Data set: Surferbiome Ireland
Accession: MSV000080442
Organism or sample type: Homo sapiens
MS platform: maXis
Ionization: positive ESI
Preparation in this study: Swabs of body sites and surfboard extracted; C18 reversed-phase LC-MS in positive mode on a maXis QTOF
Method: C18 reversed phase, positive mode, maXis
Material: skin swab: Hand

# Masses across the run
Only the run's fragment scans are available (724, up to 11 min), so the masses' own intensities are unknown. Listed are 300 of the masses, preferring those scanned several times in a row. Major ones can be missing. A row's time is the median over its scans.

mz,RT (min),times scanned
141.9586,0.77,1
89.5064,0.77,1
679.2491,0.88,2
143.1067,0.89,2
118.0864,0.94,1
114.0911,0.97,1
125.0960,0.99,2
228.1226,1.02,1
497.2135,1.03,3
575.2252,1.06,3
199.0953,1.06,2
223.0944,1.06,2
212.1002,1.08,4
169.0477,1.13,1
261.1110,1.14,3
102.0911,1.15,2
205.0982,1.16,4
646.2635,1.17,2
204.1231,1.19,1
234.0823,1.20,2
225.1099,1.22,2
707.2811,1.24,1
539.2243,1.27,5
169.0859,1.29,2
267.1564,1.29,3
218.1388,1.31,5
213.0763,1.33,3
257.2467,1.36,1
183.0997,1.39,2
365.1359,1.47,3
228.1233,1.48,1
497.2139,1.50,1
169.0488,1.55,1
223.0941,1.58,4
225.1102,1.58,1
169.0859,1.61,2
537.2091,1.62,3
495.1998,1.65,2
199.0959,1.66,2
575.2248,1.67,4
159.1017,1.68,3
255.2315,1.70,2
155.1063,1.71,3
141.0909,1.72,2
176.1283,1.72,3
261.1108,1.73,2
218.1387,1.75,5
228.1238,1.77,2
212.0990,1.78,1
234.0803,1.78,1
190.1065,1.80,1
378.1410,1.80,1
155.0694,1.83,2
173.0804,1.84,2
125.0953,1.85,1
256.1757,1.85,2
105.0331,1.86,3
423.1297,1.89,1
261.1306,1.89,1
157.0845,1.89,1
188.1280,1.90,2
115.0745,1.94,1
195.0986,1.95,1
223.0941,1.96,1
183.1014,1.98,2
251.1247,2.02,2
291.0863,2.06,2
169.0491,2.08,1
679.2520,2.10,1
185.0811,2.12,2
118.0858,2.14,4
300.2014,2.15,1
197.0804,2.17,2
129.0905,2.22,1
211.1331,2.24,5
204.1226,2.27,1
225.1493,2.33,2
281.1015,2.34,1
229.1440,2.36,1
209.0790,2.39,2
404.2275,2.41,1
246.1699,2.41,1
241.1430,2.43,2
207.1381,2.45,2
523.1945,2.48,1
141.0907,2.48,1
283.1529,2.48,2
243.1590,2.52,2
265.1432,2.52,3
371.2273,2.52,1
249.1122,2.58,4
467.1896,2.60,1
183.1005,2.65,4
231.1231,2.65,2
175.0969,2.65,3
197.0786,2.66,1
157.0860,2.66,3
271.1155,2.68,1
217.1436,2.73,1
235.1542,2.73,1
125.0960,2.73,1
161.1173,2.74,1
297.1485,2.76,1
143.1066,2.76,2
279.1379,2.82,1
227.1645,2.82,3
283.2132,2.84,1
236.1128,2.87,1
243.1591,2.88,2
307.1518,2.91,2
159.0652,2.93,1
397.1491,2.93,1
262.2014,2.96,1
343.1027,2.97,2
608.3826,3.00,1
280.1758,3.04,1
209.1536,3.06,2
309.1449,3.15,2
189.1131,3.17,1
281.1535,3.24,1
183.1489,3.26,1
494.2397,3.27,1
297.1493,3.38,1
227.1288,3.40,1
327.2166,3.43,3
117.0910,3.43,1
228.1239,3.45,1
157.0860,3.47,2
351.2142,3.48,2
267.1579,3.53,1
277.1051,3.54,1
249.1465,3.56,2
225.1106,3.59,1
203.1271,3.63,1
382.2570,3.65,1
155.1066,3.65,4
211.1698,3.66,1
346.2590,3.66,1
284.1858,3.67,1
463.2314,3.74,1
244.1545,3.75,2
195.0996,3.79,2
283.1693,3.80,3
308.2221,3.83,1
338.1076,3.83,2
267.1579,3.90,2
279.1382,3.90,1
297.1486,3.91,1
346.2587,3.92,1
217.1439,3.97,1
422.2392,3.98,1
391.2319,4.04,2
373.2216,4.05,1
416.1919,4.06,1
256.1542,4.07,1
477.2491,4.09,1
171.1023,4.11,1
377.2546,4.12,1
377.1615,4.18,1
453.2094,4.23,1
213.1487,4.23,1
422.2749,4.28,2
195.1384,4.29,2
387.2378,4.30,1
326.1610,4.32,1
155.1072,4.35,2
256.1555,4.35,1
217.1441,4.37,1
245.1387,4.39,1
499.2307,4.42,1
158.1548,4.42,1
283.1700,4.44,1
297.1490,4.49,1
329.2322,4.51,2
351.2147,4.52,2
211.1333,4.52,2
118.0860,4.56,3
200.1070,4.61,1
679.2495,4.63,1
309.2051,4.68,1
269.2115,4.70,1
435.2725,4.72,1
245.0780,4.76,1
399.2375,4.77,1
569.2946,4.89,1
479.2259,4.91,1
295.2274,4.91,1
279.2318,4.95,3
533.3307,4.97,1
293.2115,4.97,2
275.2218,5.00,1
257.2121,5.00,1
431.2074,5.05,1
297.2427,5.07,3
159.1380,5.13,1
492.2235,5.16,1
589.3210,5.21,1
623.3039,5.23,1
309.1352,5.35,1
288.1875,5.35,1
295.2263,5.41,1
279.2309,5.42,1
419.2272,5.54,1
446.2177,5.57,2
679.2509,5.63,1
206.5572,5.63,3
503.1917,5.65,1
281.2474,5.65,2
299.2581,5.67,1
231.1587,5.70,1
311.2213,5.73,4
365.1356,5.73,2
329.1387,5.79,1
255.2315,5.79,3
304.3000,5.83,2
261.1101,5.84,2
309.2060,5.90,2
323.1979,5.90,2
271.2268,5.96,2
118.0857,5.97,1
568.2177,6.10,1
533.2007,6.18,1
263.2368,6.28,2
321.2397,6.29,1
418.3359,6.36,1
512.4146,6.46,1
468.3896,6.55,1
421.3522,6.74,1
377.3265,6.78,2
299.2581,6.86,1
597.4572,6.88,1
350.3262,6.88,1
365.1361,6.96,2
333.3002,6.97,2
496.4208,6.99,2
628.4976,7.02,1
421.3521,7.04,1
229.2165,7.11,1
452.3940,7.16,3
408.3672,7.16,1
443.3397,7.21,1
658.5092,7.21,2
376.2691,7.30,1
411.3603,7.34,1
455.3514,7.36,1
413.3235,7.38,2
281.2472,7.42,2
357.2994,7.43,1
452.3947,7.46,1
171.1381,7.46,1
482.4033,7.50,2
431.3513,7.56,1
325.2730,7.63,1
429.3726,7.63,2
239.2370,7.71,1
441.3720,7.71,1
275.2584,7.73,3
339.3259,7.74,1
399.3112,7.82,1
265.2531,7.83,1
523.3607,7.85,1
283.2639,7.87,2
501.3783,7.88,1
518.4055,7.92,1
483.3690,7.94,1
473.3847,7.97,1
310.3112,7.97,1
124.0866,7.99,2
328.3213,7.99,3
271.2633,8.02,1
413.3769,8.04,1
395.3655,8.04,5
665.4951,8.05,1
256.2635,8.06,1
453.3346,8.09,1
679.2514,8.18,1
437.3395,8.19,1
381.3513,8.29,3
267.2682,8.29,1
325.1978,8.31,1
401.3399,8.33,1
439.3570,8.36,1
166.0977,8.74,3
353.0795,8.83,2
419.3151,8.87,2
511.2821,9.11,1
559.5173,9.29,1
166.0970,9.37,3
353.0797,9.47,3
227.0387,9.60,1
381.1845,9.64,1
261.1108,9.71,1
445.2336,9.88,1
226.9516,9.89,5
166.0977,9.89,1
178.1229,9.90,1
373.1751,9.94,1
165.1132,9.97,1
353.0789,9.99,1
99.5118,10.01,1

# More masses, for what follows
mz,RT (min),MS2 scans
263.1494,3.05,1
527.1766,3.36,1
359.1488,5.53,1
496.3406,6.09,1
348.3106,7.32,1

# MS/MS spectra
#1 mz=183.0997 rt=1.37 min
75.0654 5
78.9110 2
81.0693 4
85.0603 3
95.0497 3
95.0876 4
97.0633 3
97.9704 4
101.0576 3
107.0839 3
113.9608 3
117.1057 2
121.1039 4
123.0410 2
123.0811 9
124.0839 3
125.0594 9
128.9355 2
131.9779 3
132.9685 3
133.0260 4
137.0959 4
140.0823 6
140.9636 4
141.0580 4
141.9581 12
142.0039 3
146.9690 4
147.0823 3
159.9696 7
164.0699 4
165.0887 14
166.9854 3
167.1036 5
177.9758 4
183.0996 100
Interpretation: [M+H]+ of C6H10N6O; best candidate, uncertain: dacarbazine, CN(C)N=Nc1[nH]cnc1C(N)=O.

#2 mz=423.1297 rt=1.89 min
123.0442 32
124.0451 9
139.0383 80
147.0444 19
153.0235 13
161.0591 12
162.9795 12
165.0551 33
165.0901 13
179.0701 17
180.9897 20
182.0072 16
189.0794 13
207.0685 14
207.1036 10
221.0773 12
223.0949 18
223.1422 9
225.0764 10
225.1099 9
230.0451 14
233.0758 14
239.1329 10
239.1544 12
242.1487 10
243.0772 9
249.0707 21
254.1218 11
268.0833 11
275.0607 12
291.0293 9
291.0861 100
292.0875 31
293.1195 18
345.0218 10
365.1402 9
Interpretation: [M+H]+ of C20H22O10; a weak lead is Oc1ccc(C2Oc3cc(OC4OCC(O)C(O)C4O)cc(O)c3CC2O)cc1O or something close to it.
Chance of each structure for C20H22O10 [M+H]+:
  Oc1ccc(C2Oc3cc(OC4OCC(O)C(O)C4O)cc(O)c3CC2O)cc1O, p=19%
  OCC1OC(Oc2cc(O)c3c(c2)OC(c2ccc(O)c(O)c2)C(O)C3)C(O)C1O, p=8%
  Oc1cc(O)c2c(c1)OC(c1ccc(O)c(O)c1)C(OC1OCC(O)C(O)C1O)C2, p=4%
  OCC1OC(OC2Cc3c(O)cc(O)cc3OC2c2ccc(O)c(O)c2)C(O)C1O, p=3%
  not listed, p=66%
Assigned peaks:
  123.0442 C7H7O2+
  139.0383 C7H7O3+
  147.0444 C9H7O2+
  161.0591 C10H9O2+
  165.0551 C9H9O3+
  165.0901 C10H13O2+
  179.0701 C10H11O3+
  225.0764 C11H13O5+
  291.0861 C15H15O6+

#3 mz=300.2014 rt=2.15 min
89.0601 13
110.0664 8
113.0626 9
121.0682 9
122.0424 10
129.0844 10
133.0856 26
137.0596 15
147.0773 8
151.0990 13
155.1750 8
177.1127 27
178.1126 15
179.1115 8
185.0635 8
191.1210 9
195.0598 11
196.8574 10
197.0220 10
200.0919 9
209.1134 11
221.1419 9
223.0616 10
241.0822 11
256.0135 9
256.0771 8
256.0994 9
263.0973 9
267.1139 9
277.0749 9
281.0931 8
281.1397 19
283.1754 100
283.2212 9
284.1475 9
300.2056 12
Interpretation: Likely Hexaethylene glycol, OCCOCCOCCOCCOCCOCCO (C12H26O7, [M+NH4]+). This scan alone may not settle the call.
Chance of each structure for C12H26O7 [M+NH4]+:
  Hexaethylene glycol, OCCOCCOCCOCCOCCOCCO, p=75%
  not listed, p=25%
Assigned peaks:
  89.0601 C4H9O2+ (piece *CCOCCO)
  133.0856 C6H13O3+ (piece *CCOCCOCCO)
  137.0596 C8H9O2+
  151.0990 C9H13NO+•
  283.1754 C12H27O7+ loss of NH3

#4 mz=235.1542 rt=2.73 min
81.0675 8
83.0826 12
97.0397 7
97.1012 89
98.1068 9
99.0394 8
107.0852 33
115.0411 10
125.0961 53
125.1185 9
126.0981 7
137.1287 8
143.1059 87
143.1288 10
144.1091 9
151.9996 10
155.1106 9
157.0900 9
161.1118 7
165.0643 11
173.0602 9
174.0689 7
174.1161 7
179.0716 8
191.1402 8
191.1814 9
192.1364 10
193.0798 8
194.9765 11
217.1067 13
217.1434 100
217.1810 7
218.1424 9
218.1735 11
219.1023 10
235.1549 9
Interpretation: Tentatively the lipid MG 8:0;O (C11H22O5, [M+H]+).
Assigned peaks:
  97.1012 C7H13+
  107.0852 C8H11+
  125.0961 C8H13O+
  143.1059 C8H15O2+ loss of C3H8O3
  217.1434 C11H21O4+ loss of H2O
  235.1549 precursor

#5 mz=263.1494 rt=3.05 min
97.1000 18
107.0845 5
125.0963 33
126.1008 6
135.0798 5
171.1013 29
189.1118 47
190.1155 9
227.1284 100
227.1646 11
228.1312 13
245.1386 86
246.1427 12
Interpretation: Probably MG 9:1;O2, C12H22O6, as [M+H]+.
Assigned peaks:
  107.0845 C8H11+
  125.0963 C8H13O+
  135.0798 C9H11O+
  171.1013 C9H15O3+ loss of C3H8O3
  189.1118 C9H17O4+ loss of C3H6O2
  227.1284 C12H19O4+ loss of 2 H2O
  245.1386 C12H21O5+ loss of H2O

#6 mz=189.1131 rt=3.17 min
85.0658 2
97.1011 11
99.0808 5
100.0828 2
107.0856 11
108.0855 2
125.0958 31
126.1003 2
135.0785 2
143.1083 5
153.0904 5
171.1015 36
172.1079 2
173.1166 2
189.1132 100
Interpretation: Azelaic acid, C9H16O4, [M+H]+, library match (level 2). SMILES O=C(O)CCCCCCCC(=O)O.
Assigned peaks:
  85.0658 C5H9O+
  97.1011 C7H13+ loss of C2H4O4
  107.0856 C8H11+
  125.0958 C8H13O+ loss of CH2O2 + H2O
  153.0904 C9H13O2+ loss of 2 H2O
  171.1015 C9H15O3+ loss of H2O
  189.1132 precursor

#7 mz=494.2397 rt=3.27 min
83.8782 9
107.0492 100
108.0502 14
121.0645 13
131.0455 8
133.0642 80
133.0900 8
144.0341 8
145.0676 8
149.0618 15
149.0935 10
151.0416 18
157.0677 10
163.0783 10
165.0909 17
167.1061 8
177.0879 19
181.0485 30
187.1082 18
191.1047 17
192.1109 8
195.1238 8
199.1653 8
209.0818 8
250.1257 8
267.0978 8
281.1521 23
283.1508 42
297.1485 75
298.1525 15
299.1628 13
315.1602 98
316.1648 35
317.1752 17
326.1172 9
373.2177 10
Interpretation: [M+NH4]+ of C25H32O9; a weak lead is O=C(CCc1ccc(O)cc1)CC(CCc1ccc(O)cc1)OC1OC(CO)C(O)C(O)C1O or something close to it.
Assigned peaks:
  107.0492 C7H7O+
  121.0645 C8H9O+
  133.0642 C9H9O+
  165.0909 C10H13O2+
  167.1061 C10H15O2+
  181.0485 C9H9O4+
  195.1238 C8H19O5+
  209.0818 C11H13O4+
  281.1521 C19H21O2+
  297.1485 C19H21O3+
  299.1628 C19H23O3+
  315.1602 C19H23O4+
  317.1752 C19H25O4+

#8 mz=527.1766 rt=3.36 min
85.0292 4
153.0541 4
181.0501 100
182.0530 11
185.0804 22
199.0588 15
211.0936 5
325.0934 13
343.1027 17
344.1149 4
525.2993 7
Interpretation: [M+H]+ of C24H30O13; a weak lead is COc1cc(C(=O)OCC2OC(Oc3cc(OC)c(OC)c(OC)c3)C(O)C(O)C2O)cc(OC)c1O or something close to it. Class: Tannins.
Chance of each structure for C24H30O13 [M+H]+:
  COc1cc(C(=O)OCC2OC(Oc3cc(OC)c(OC)c(OC)c3)C(O)C(O)C2O)cc(OC)c1O, p=12%
  COc1cc(OC)c(OC2OC(COC(=O)c3cc(OC)c(O)c(OC)c3)C(O)C(O)C2O)c(OC)c1 (in silico), p=4%
  not listed, p=84%
Assigned peaks:
  85.0292 C4H5O2+
  153.0541 C8H9O3+
  181.0501 C9H9O4+
  185.0804 C9H13O4+
  325.0934 C15H17O8+
  343.1027 C15H19O9+

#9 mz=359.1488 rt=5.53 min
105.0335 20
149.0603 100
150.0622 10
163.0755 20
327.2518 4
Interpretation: Likely Triethylene glycol dibenzoate, O=C(OCCOCCOCCOC(=O)c1ccccc1)c1ccccc1 (C20H22O6, [M+H]+).
Chance of each structure for C20H22O6 [M+H]+:
  Triethylene glycol dibenzoate, O=C(OCCOCCOCCOC(=O)c1ccccc1)c1ccccc1, p=85%
  not listed, p=15%
Assigned peaks:
  105.0335 C7H5O+ benzoyl
  149.0603 C9H9O2+ (piece *CCOC(=O)c1ccccc1)
  163.0755 C10H11O2+

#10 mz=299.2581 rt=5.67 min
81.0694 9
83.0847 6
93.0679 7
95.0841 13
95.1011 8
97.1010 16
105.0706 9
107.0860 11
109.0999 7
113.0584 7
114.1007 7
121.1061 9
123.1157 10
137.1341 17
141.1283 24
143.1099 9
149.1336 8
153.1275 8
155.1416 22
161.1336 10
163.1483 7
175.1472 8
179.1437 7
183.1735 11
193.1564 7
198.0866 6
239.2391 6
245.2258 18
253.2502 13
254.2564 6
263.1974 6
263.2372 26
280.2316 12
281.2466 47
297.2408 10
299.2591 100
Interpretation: [M+H]+ of C18H34O3; a weak lead is 11-Oxooctadecanoic acid, CCCCCCCC(=O)CCCCCCCCCC(=O)O or something close to it.

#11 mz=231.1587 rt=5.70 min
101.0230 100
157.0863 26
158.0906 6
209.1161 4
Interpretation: [M+H]+ of C12H22O4; best candidate, uncertain: Dibutyl succinate, CCCCOC(=O)CCC(=O)OCCCC. Class: Fatty Acyls. This scan alone may not settle the call.
Chance of each structure for C12H22O4 [M+H]+:
  Dibutyl succinate, CCCCOC(=O)CCC(=O)OCCCC, p=70%
  not listed, p=30%
Assigned peaks:
  101.0230 C4H5O3+
  157.0863 C8H13O3+ loss of C4H10O

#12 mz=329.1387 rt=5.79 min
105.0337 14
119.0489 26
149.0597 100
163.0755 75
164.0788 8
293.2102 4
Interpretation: [M+H]+ of C19H20O5; best candidate, uncertain: 2-(2-benzoyloxyethoxy)ethyl 4-methylbenzoate, Cc1ccc(C(=O)OCCOCCOC(=O)c2ccccc2)cc1. Class: Benzene and substituted derivatives.
Chance of each structure for C19H20O5 [M+H]+:
  2-(2-benzoyloxyethoxy)ethyl 4-methylbenzoate, Cc1ccc(C(=O)OCCOCCOC(=O)c2ccccc2)cc1, p=60%
  not listed, p=40%
Assigned peaks:
  105.0337 C7H5O+
  119.0489 C8H7O+
  149.0597 C9H9O2+
  163.0755 C10H11O2+

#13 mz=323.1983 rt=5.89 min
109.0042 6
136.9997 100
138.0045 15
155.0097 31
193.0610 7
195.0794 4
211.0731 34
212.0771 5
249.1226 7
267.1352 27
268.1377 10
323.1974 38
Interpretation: [M+H]+ of C15H31O5P; best candidate, uncertain: butyl 3-dibutoxyphosphorylpropanoate, CCCCOC(=O)CCP(=O)(OCCCC)OCCCC. Class: Organic phosphonic acids and derivatives.
Chance of each structure for C15H31O5P [M+H]+:
  butyl 3-dibutoxyphosphorylpropanoate, CCCCOC(=O)CCP(=O)(OCCCC)OCCCC, p=70%
  not listed, p=30%
Assigned peaks:
  109.0042 C2H6O3P+
  136.9997 C3H6O4P+
  155.0097 C3H8O5P+
  211.0731 C7H16O5P+
  267.1352 C11H24O5P+ loss of C4H8
  323.1974 precursor

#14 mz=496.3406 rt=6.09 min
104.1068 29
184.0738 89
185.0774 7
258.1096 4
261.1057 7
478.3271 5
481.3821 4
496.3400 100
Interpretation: Lipid: LPC 16:0 (C24H50NO7P, [M+H]+).
Assigned peaks:
  104.1068 C5H14NO+
  184.0738 C5H15NO4P+
  258.1096 C8H21NO6P+
  478.3271 C24H49NO6P+ loss of H2O
  496.3400 precursor

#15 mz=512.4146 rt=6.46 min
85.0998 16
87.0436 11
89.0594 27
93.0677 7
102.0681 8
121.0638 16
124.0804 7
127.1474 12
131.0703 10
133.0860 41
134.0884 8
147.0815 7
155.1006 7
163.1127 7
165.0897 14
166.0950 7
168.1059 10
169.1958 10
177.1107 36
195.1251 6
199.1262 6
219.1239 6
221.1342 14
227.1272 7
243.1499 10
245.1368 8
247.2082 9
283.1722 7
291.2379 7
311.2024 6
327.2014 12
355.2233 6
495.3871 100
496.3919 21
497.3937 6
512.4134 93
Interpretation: [M+NH4]+ of C26H54O8; a weak lead is Dodecylheptaglycol, CCCCCCCCCCCCOCCOCCOCCOCCOCCOCCOCCO or something close to it. This scan alone may not settle the call.
Assigned peaks:
  87.0436 C4H7O2+
  89.0594 C4H9O2+
  121.0638 C8H9O+
  127.1474 C9H19+
  131.0703 C6H11O3+
  133.0860 C6H13O3+
  163.1127 C11H15O+
  169.1958 C12H25+
  219.1239 C10H19O5+
  227.1272 C12H19O4+
  245.1368 C12H21O5+
  327.2014 C14H31O8+
  495.3871 C26H55O8+ loss of NH3
  512.4134 precursor

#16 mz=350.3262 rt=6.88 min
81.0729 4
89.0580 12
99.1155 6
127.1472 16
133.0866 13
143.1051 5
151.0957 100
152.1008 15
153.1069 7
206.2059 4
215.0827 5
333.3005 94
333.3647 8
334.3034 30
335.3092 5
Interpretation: [M+NH4]+ of C19H40O4; a weak lead is 2-[2-(2-tridecoxyethoxy)ethoxy]ethanol, CCCCCCCCCCCCCOCCOCCOCCO or something close to it. This scan alone may not settle the call.
Assigned peaks:
  127.1472 C9H19+
  151.0957 C6H15O4+
  333.3005 C19H41O4+ loss of NH3

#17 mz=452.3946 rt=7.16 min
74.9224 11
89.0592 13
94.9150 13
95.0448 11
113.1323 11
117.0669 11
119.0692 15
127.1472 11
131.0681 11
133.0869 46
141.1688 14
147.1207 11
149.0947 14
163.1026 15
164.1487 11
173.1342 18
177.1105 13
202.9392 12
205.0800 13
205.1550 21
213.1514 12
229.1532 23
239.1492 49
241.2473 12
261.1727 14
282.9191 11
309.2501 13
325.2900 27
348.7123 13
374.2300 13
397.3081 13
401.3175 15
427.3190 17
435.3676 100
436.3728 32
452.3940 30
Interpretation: Ion C24H54NO6+, likely [M+NH4]+ of C24H50O6; structure open.

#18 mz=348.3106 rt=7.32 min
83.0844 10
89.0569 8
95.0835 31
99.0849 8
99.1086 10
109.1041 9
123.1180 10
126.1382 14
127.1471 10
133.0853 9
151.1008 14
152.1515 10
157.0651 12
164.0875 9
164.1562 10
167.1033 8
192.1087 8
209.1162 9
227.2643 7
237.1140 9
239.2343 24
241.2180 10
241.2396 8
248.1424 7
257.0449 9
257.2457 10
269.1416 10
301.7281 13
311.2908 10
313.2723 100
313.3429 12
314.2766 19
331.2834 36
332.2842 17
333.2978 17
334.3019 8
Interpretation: Tentatively the lipid MG 16:0 (C19H38O4, [M+NH4]+).

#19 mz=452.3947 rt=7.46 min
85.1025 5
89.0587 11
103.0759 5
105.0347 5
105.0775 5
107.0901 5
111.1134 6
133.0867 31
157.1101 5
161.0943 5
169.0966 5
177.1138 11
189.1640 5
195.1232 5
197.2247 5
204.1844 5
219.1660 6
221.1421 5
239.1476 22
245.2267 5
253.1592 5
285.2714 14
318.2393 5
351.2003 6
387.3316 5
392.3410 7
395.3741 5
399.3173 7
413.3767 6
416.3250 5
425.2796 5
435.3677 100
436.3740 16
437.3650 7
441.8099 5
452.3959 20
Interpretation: [M+NH4]+ of C24H50O6; a weak lead is CCCCCCCCCCCCCCOCCOCCOCCOCCOCCO or something close to it. This scan alone may not settle the call.
Assigned peaks:
  103.0759 C5H11O2+
  189.1640 C14H21+
  195.1232 C8H19O5+
  239.1476 C10H23O6+
  245.2267 C18H29+
  435.3677 C24H51O6+ loss of NH3
  452.3959 precursor

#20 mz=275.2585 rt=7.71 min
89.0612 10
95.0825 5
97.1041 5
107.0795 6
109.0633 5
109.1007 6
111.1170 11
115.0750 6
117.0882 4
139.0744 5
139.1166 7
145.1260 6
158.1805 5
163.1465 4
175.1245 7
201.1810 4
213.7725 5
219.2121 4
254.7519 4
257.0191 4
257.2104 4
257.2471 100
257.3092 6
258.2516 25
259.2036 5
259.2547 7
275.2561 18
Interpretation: Ion C16H35O3+, likely [M+H]+ of C16H34O3; structure open.
Assigned peaks:
  109.1007 C8H13+
  111.1170 C8H15+
  115.0750 C6H11O2+
  257.2471 C16H33O2+ loss of H2O
  275.2561 precursor

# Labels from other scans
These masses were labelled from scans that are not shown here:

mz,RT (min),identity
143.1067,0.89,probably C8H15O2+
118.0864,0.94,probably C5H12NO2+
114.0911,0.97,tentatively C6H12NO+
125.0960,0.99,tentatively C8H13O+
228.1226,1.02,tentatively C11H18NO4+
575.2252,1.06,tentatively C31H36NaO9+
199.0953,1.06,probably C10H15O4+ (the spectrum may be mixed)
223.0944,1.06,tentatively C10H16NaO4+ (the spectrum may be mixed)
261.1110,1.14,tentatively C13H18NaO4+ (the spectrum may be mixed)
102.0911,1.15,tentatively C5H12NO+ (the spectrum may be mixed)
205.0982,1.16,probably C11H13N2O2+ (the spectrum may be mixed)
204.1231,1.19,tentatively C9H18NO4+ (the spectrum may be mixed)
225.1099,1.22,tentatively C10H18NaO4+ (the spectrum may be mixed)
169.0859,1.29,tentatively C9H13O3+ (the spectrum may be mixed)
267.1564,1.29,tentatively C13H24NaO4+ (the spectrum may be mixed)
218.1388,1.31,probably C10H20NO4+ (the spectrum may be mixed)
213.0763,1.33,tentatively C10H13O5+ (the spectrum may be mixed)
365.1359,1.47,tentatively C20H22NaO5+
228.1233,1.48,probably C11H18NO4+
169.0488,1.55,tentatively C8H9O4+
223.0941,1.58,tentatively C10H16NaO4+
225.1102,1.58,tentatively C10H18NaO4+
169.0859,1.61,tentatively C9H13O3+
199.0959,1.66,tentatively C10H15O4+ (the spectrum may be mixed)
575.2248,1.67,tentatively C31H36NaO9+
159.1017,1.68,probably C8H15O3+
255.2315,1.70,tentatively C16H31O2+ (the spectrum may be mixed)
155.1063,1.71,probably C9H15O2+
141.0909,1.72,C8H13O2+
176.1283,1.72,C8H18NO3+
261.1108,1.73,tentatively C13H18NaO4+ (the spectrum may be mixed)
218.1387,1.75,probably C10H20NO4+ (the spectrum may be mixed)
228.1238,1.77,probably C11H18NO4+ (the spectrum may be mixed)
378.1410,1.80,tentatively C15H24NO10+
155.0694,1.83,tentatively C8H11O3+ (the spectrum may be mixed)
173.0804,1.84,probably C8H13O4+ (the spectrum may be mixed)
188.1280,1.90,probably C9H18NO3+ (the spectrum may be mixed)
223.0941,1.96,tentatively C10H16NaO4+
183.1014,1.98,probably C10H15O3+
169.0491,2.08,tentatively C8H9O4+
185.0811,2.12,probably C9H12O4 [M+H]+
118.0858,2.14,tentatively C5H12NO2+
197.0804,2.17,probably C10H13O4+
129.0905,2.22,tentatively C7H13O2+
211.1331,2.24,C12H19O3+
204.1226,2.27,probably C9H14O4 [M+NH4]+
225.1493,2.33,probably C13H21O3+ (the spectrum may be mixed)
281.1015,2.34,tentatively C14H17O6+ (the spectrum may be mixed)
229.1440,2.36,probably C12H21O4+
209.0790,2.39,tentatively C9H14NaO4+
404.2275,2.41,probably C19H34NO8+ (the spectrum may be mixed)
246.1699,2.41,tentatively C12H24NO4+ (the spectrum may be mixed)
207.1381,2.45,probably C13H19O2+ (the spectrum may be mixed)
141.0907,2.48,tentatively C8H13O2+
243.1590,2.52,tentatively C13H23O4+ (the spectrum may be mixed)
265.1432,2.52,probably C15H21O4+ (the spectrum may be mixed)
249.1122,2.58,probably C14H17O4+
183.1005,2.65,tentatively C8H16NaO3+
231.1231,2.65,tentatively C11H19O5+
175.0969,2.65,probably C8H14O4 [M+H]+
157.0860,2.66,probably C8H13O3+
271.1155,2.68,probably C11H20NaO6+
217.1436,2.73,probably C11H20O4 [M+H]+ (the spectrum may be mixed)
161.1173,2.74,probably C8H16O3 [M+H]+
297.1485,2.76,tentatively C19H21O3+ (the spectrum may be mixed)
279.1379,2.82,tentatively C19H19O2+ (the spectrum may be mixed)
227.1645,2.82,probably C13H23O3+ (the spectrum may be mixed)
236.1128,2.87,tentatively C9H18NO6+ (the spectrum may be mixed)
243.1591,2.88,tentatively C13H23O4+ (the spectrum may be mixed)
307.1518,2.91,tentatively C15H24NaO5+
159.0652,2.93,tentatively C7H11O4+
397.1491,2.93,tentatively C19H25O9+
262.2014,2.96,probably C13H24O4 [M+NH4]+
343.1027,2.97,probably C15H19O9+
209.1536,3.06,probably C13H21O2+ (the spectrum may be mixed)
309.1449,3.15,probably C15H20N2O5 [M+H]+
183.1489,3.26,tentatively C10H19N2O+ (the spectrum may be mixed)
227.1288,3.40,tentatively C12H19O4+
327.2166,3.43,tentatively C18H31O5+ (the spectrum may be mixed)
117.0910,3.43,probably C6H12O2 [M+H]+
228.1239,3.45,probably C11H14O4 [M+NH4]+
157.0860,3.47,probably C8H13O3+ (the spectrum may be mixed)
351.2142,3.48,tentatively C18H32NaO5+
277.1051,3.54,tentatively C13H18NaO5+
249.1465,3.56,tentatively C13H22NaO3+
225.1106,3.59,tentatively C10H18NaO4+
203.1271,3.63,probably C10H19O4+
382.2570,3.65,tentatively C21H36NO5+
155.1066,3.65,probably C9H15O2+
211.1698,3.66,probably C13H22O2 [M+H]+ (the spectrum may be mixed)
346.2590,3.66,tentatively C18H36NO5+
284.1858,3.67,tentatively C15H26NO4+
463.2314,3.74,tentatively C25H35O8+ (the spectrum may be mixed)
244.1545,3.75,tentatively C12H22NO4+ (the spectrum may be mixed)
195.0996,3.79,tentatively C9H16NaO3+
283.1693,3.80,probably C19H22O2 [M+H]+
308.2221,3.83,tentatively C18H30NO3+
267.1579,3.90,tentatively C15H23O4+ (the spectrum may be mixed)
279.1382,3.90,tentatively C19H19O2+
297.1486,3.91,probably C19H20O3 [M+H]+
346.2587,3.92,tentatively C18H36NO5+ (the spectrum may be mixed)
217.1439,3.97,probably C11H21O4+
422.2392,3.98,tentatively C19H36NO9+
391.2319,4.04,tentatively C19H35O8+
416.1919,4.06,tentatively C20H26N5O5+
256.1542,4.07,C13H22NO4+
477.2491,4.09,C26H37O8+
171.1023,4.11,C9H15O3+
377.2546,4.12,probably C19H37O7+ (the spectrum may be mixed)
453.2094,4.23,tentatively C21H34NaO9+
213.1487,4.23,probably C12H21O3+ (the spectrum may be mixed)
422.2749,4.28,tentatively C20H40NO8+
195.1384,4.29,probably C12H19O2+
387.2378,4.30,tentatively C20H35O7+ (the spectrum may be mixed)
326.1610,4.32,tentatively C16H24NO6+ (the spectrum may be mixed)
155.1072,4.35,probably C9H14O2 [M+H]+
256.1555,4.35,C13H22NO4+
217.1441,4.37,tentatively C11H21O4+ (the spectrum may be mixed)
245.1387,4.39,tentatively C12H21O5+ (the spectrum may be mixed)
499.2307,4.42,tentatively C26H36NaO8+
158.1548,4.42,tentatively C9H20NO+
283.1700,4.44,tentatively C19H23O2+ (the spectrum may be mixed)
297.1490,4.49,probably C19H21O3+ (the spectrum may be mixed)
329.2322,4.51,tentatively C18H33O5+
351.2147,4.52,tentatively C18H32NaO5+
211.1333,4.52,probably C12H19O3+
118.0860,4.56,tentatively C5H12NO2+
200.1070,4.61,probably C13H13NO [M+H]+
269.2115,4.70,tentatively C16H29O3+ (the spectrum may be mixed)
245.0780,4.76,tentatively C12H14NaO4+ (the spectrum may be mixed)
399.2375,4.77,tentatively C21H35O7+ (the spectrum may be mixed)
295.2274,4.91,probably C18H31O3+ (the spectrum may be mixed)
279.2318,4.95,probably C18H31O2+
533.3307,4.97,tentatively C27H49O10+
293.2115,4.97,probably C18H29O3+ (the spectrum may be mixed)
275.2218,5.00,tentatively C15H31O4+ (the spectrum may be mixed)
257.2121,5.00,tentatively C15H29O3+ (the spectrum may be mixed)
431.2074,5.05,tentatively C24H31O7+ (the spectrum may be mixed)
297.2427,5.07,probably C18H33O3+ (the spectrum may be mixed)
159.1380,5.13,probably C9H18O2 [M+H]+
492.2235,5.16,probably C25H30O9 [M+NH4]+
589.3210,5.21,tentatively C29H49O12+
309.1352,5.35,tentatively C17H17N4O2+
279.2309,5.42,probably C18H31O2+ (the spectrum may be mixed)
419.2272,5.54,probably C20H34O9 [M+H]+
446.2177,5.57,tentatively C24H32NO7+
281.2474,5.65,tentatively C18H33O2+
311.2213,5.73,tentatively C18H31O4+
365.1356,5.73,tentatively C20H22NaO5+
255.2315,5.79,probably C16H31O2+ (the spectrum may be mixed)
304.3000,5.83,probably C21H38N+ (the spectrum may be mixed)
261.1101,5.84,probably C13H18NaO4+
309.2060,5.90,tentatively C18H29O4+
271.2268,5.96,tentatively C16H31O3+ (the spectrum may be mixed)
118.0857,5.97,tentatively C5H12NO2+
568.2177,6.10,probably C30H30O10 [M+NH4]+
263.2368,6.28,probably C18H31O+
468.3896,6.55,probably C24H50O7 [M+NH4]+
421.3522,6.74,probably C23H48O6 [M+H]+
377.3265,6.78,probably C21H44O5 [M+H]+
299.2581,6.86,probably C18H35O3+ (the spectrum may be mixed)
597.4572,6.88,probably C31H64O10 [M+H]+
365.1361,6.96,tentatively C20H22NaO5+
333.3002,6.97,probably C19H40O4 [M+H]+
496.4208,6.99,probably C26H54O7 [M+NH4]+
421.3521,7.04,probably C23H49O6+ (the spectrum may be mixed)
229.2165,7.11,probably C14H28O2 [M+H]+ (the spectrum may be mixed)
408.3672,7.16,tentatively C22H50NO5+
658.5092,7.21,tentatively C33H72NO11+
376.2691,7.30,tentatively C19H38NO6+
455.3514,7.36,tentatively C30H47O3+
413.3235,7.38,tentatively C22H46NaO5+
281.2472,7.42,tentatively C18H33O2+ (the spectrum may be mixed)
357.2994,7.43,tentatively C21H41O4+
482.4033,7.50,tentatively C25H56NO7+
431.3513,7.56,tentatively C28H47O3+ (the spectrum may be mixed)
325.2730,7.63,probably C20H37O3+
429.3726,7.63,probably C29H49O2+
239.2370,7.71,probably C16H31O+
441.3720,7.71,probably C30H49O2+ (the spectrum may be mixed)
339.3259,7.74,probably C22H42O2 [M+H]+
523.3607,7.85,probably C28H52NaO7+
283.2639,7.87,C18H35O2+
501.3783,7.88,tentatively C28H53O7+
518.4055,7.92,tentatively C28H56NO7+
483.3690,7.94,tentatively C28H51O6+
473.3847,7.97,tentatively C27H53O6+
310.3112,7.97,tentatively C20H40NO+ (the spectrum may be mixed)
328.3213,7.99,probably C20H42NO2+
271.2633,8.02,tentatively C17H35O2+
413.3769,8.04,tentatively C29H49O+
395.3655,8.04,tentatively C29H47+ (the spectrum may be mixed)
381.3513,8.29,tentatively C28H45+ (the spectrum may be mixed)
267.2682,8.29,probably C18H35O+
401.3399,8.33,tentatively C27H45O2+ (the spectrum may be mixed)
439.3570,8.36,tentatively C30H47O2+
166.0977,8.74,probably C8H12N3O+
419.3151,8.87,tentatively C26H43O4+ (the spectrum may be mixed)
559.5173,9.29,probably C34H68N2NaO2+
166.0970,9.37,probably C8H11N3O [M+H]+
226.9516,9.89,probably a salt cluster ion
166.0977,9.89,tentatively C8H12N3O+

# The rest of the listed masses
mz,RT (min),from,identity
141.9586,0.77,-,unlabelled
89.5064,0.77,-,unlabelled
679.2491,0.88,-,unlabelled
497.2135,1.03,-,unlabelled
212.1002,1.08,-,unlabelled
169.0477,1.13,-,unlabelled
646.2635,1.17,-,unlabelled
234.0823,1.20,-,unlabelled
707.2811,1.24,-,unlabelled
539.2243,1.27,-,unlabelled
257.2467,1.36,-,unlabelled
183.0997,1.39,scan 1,"tentatively dacarbazine, C6H10N6O [M+H]+"
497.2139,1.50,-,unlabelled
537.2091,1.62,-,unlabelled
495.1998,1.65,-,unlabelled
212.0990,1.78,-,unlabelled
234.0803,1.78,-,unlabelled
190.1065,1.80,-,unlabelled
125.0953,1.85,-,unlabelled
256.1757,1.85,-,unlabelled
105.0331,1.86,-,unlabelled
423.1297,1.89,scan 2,"tentatively Oc1ccc(C2Oc3cc(OC4OCC(O)C(O)C4O)cc(O)c3CC2O)cc1O or an isomer, C20H22O10 [M+H]+"
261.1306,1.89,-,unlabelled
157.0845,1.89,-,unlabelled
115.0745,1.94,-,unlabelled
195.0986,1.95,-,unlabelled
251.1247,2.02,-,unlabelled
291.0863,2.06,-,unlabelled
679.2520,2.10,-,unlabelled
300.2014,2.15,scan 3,"likely Hexaethylene glycol, C12H26O7 [M+NH4]+, usually a lab contaminant"
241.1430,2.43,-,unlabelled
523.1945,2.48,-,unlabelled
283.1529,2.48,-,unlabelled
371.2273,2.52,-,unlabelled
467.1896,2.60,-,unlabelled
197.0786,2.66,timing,probably [M+Na]+ of the molecule that gives 175.0969 (C8H14O4)
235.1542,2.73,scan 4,"tentatively MG 8:0;O, C11H22O5 [M+H]+"
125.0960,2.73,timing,probably [M+H-2H2O]+ of the molecule that gives 161.1173 (C8H16O3)
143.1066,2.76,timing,probably [M+H-H2O]+ of the molecule that gives 161.1173 (C8H16O3)
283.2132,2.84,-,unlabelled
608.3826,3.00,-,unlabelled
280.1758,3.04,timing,probably [M+NH4]+ of the molecule that gives 263.1494 (likely MG 9:1;O2)
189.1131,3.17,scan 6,"putatively Azelaic acid, C9H16O4 [M+H]+"
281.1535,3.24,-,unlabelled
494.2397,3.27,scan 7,"tentatively O=C(CCc1ccc(O)cc1)CC(CCc1ccc(O)cc1)OC1OC(CO)C(O)C(O)C1O or an isomer, C25H32O9 [M+NH4]+"
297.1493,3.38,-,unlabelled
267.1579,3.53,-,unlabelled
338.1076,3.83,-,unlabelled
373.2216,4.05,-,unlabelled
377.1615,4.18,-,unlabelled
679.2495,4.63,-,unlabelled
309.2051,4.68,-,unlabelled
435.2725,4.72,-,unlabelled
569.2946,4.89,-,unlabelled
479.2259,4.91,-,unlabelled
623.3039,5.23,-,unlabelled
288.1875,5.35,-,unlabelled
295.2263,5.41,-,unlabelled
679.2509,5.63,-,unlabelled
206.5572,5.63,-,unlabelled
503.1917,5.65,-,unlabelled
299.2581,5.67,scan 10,"tentatively 11-Oxooctadecanoic acid or an isomer, C18H34O3 [M+H]+"
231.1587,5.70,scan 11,"tentatively Dibutyl succinate, C12H22O4 [M+H]+, usually a lab contaminant"
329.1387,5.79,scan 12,"tentatively 2-(2-benzoyloxyethoxy)ethyl 4-methylbenzoate, C19H20O5 [M+H]+, usually a lab contaminant"
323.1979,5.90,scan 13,"tentatively butyl 3-dibutoxyphosphorylpropanoate, C15H31O5P [M+H]+, usually a lab contaminant"
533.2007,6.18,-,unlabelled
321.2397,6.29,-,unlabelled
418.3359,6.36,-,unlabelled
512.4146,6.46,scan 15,"tentatively Dodecylheptaglycol or an isomer, C26H54O8 [M+NH4]+, usually a lab contaminant"
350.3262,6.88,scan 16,"tentatively 2-[2-(2-tridecoxyethoxy)ethoxy]ethanol or an isomer, C19H40O4 [M+NH4]+, usually a lab contaminant"
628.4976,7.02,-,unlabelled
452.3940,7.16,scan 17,probably C24H50O6 [M+NH4]+
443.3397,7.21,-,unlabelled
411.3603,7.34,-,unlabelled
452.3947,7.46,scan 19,"tentatively CCCCCCCCCCCCCCOCCOCCOCCOCCOCCO or an isomer, C24H50O6 [M+NH4]+, usually a lab contaminant"
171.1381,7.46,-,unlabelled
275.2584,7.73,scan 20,probably C16H34O3 [M+H]+
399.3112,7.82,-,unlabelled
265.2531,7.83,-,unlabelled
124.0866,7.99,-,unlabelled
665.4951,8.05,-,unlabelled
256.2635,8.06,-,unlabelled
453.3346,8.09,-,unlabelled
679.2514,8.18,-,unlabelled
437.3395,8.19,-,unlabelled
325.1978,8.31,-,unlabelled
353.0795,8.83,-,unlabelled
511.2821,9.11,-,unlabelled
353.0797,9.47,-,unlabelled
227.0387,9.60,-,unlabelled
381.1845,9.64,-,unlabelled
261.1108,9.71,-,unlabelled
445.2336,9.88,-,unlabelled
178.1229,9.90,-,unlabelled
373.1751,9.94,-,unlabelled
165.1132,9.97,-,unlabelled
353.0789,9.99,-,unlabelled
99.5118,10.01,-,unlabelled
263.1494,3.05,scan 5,"likely MG 9:1;O2, C12H22O6 [M+H]+"
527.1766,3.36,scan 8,"tentatively COc1cc(C(=O)OCC2OC(Oc3cc(OC)c(OC)c(OC)c3)C(O)C(O)C2O)cc(OC)c1O or an isomer, C24H30O13 [M+H]+"
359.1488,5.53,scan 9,"likely Triethylene glycol dibenzoate, C20H22O6 [M+H]+, usually a lab contaminant"
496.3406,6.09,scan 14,"LPC 16:0, C24H50NO7P [M+H]+"
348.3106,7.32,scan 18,"tentatively MG 16:0, C19H38O4 [M+NH4]+"

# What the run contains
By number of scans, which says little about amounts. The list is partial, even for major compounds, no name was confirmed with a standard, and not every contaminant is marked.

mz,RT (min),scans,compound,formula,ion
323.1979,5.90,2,"tentatively butyl 3-dibutoxyphosphorylpropanoate, usually a lab contaminant",C15H31O5P,[M+H]+
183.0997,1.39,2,tentatively dacarbazine,C6H10N6O,[M+H]+
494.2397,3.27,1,tentatively O=C(CCc1ccc(O)cc1)CC(CCc1ccc(O)cc1)OC1OC(CO)C(O)C(O)C1O or an isomer,C25H32O9,[M+NH4]+
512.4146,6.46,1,"tentatively Dodecylheptaglycol or an isomer, usually a lab contaminant",C26H54O8,[M+NH4]+
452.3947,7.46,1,"tentatively CCCCCCCCCCCCCCOCCOCCOCCOCCOCCO or an isomer, usually a lab contaminant",C24H50O6,[M+NH4]+
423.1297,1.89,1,tentatively Oc1ccc(C2Oc3cc(OC4OCC(O)C(O)C4O)cc(O)c3CC2O)cc1O or an isomer,C20H22O10,[M+H]+
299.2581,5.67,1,tentatively 11-Oxooctadecanoic acid or an isomer,C18H34O3,[M+H]+
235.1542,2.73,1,tentatively MG 8:0;O,C11H22O5,[M+H]+
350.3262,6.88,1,"tentatively 2-[2-(2-tridecoxyethoxy)ethoxy]ethanol or an isomer, usually a lab contaminant",C19H40O4,[M+NH4]+
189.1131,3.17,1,putatively Azelaic acid,C9H16O4,[M+H]+
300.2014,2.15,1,"likely Hexaethylene glycol, usually a lab contaminant",C12H26O7,[M+NH4]+
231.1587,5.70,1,"tentatively Dibutyl succinate, usually a lab contaminant",C12H22O4,[M+H]+
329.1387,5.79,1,"tentatively 2-(2-benzoyloxyethoxy)ethyl 4-methylbenzoate, usually a lab contaminant",C19H20O5,[M+H]+
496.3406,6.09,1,LPC 16:0,C24H50NO7P,[M+H]+
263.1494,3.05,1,likely MG 9:1;O2,C12H22O6,[M+H]+
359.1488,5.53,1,"likely Triethylene glycol dibenzoate, usually a lab contaminant",C20H22O6,[M+H]+
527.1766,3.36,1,tentatively COc1cc(C(=O)OCC2OC(Oc3cc(OC)c(OC)c(OC)c3)C(O)C(O)C2O)cc(OC)c1O or an isomer,C24H30O13,[M+H]+
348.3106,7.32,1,tentatively MG 16:0,C19H38O4,[M+NH4]+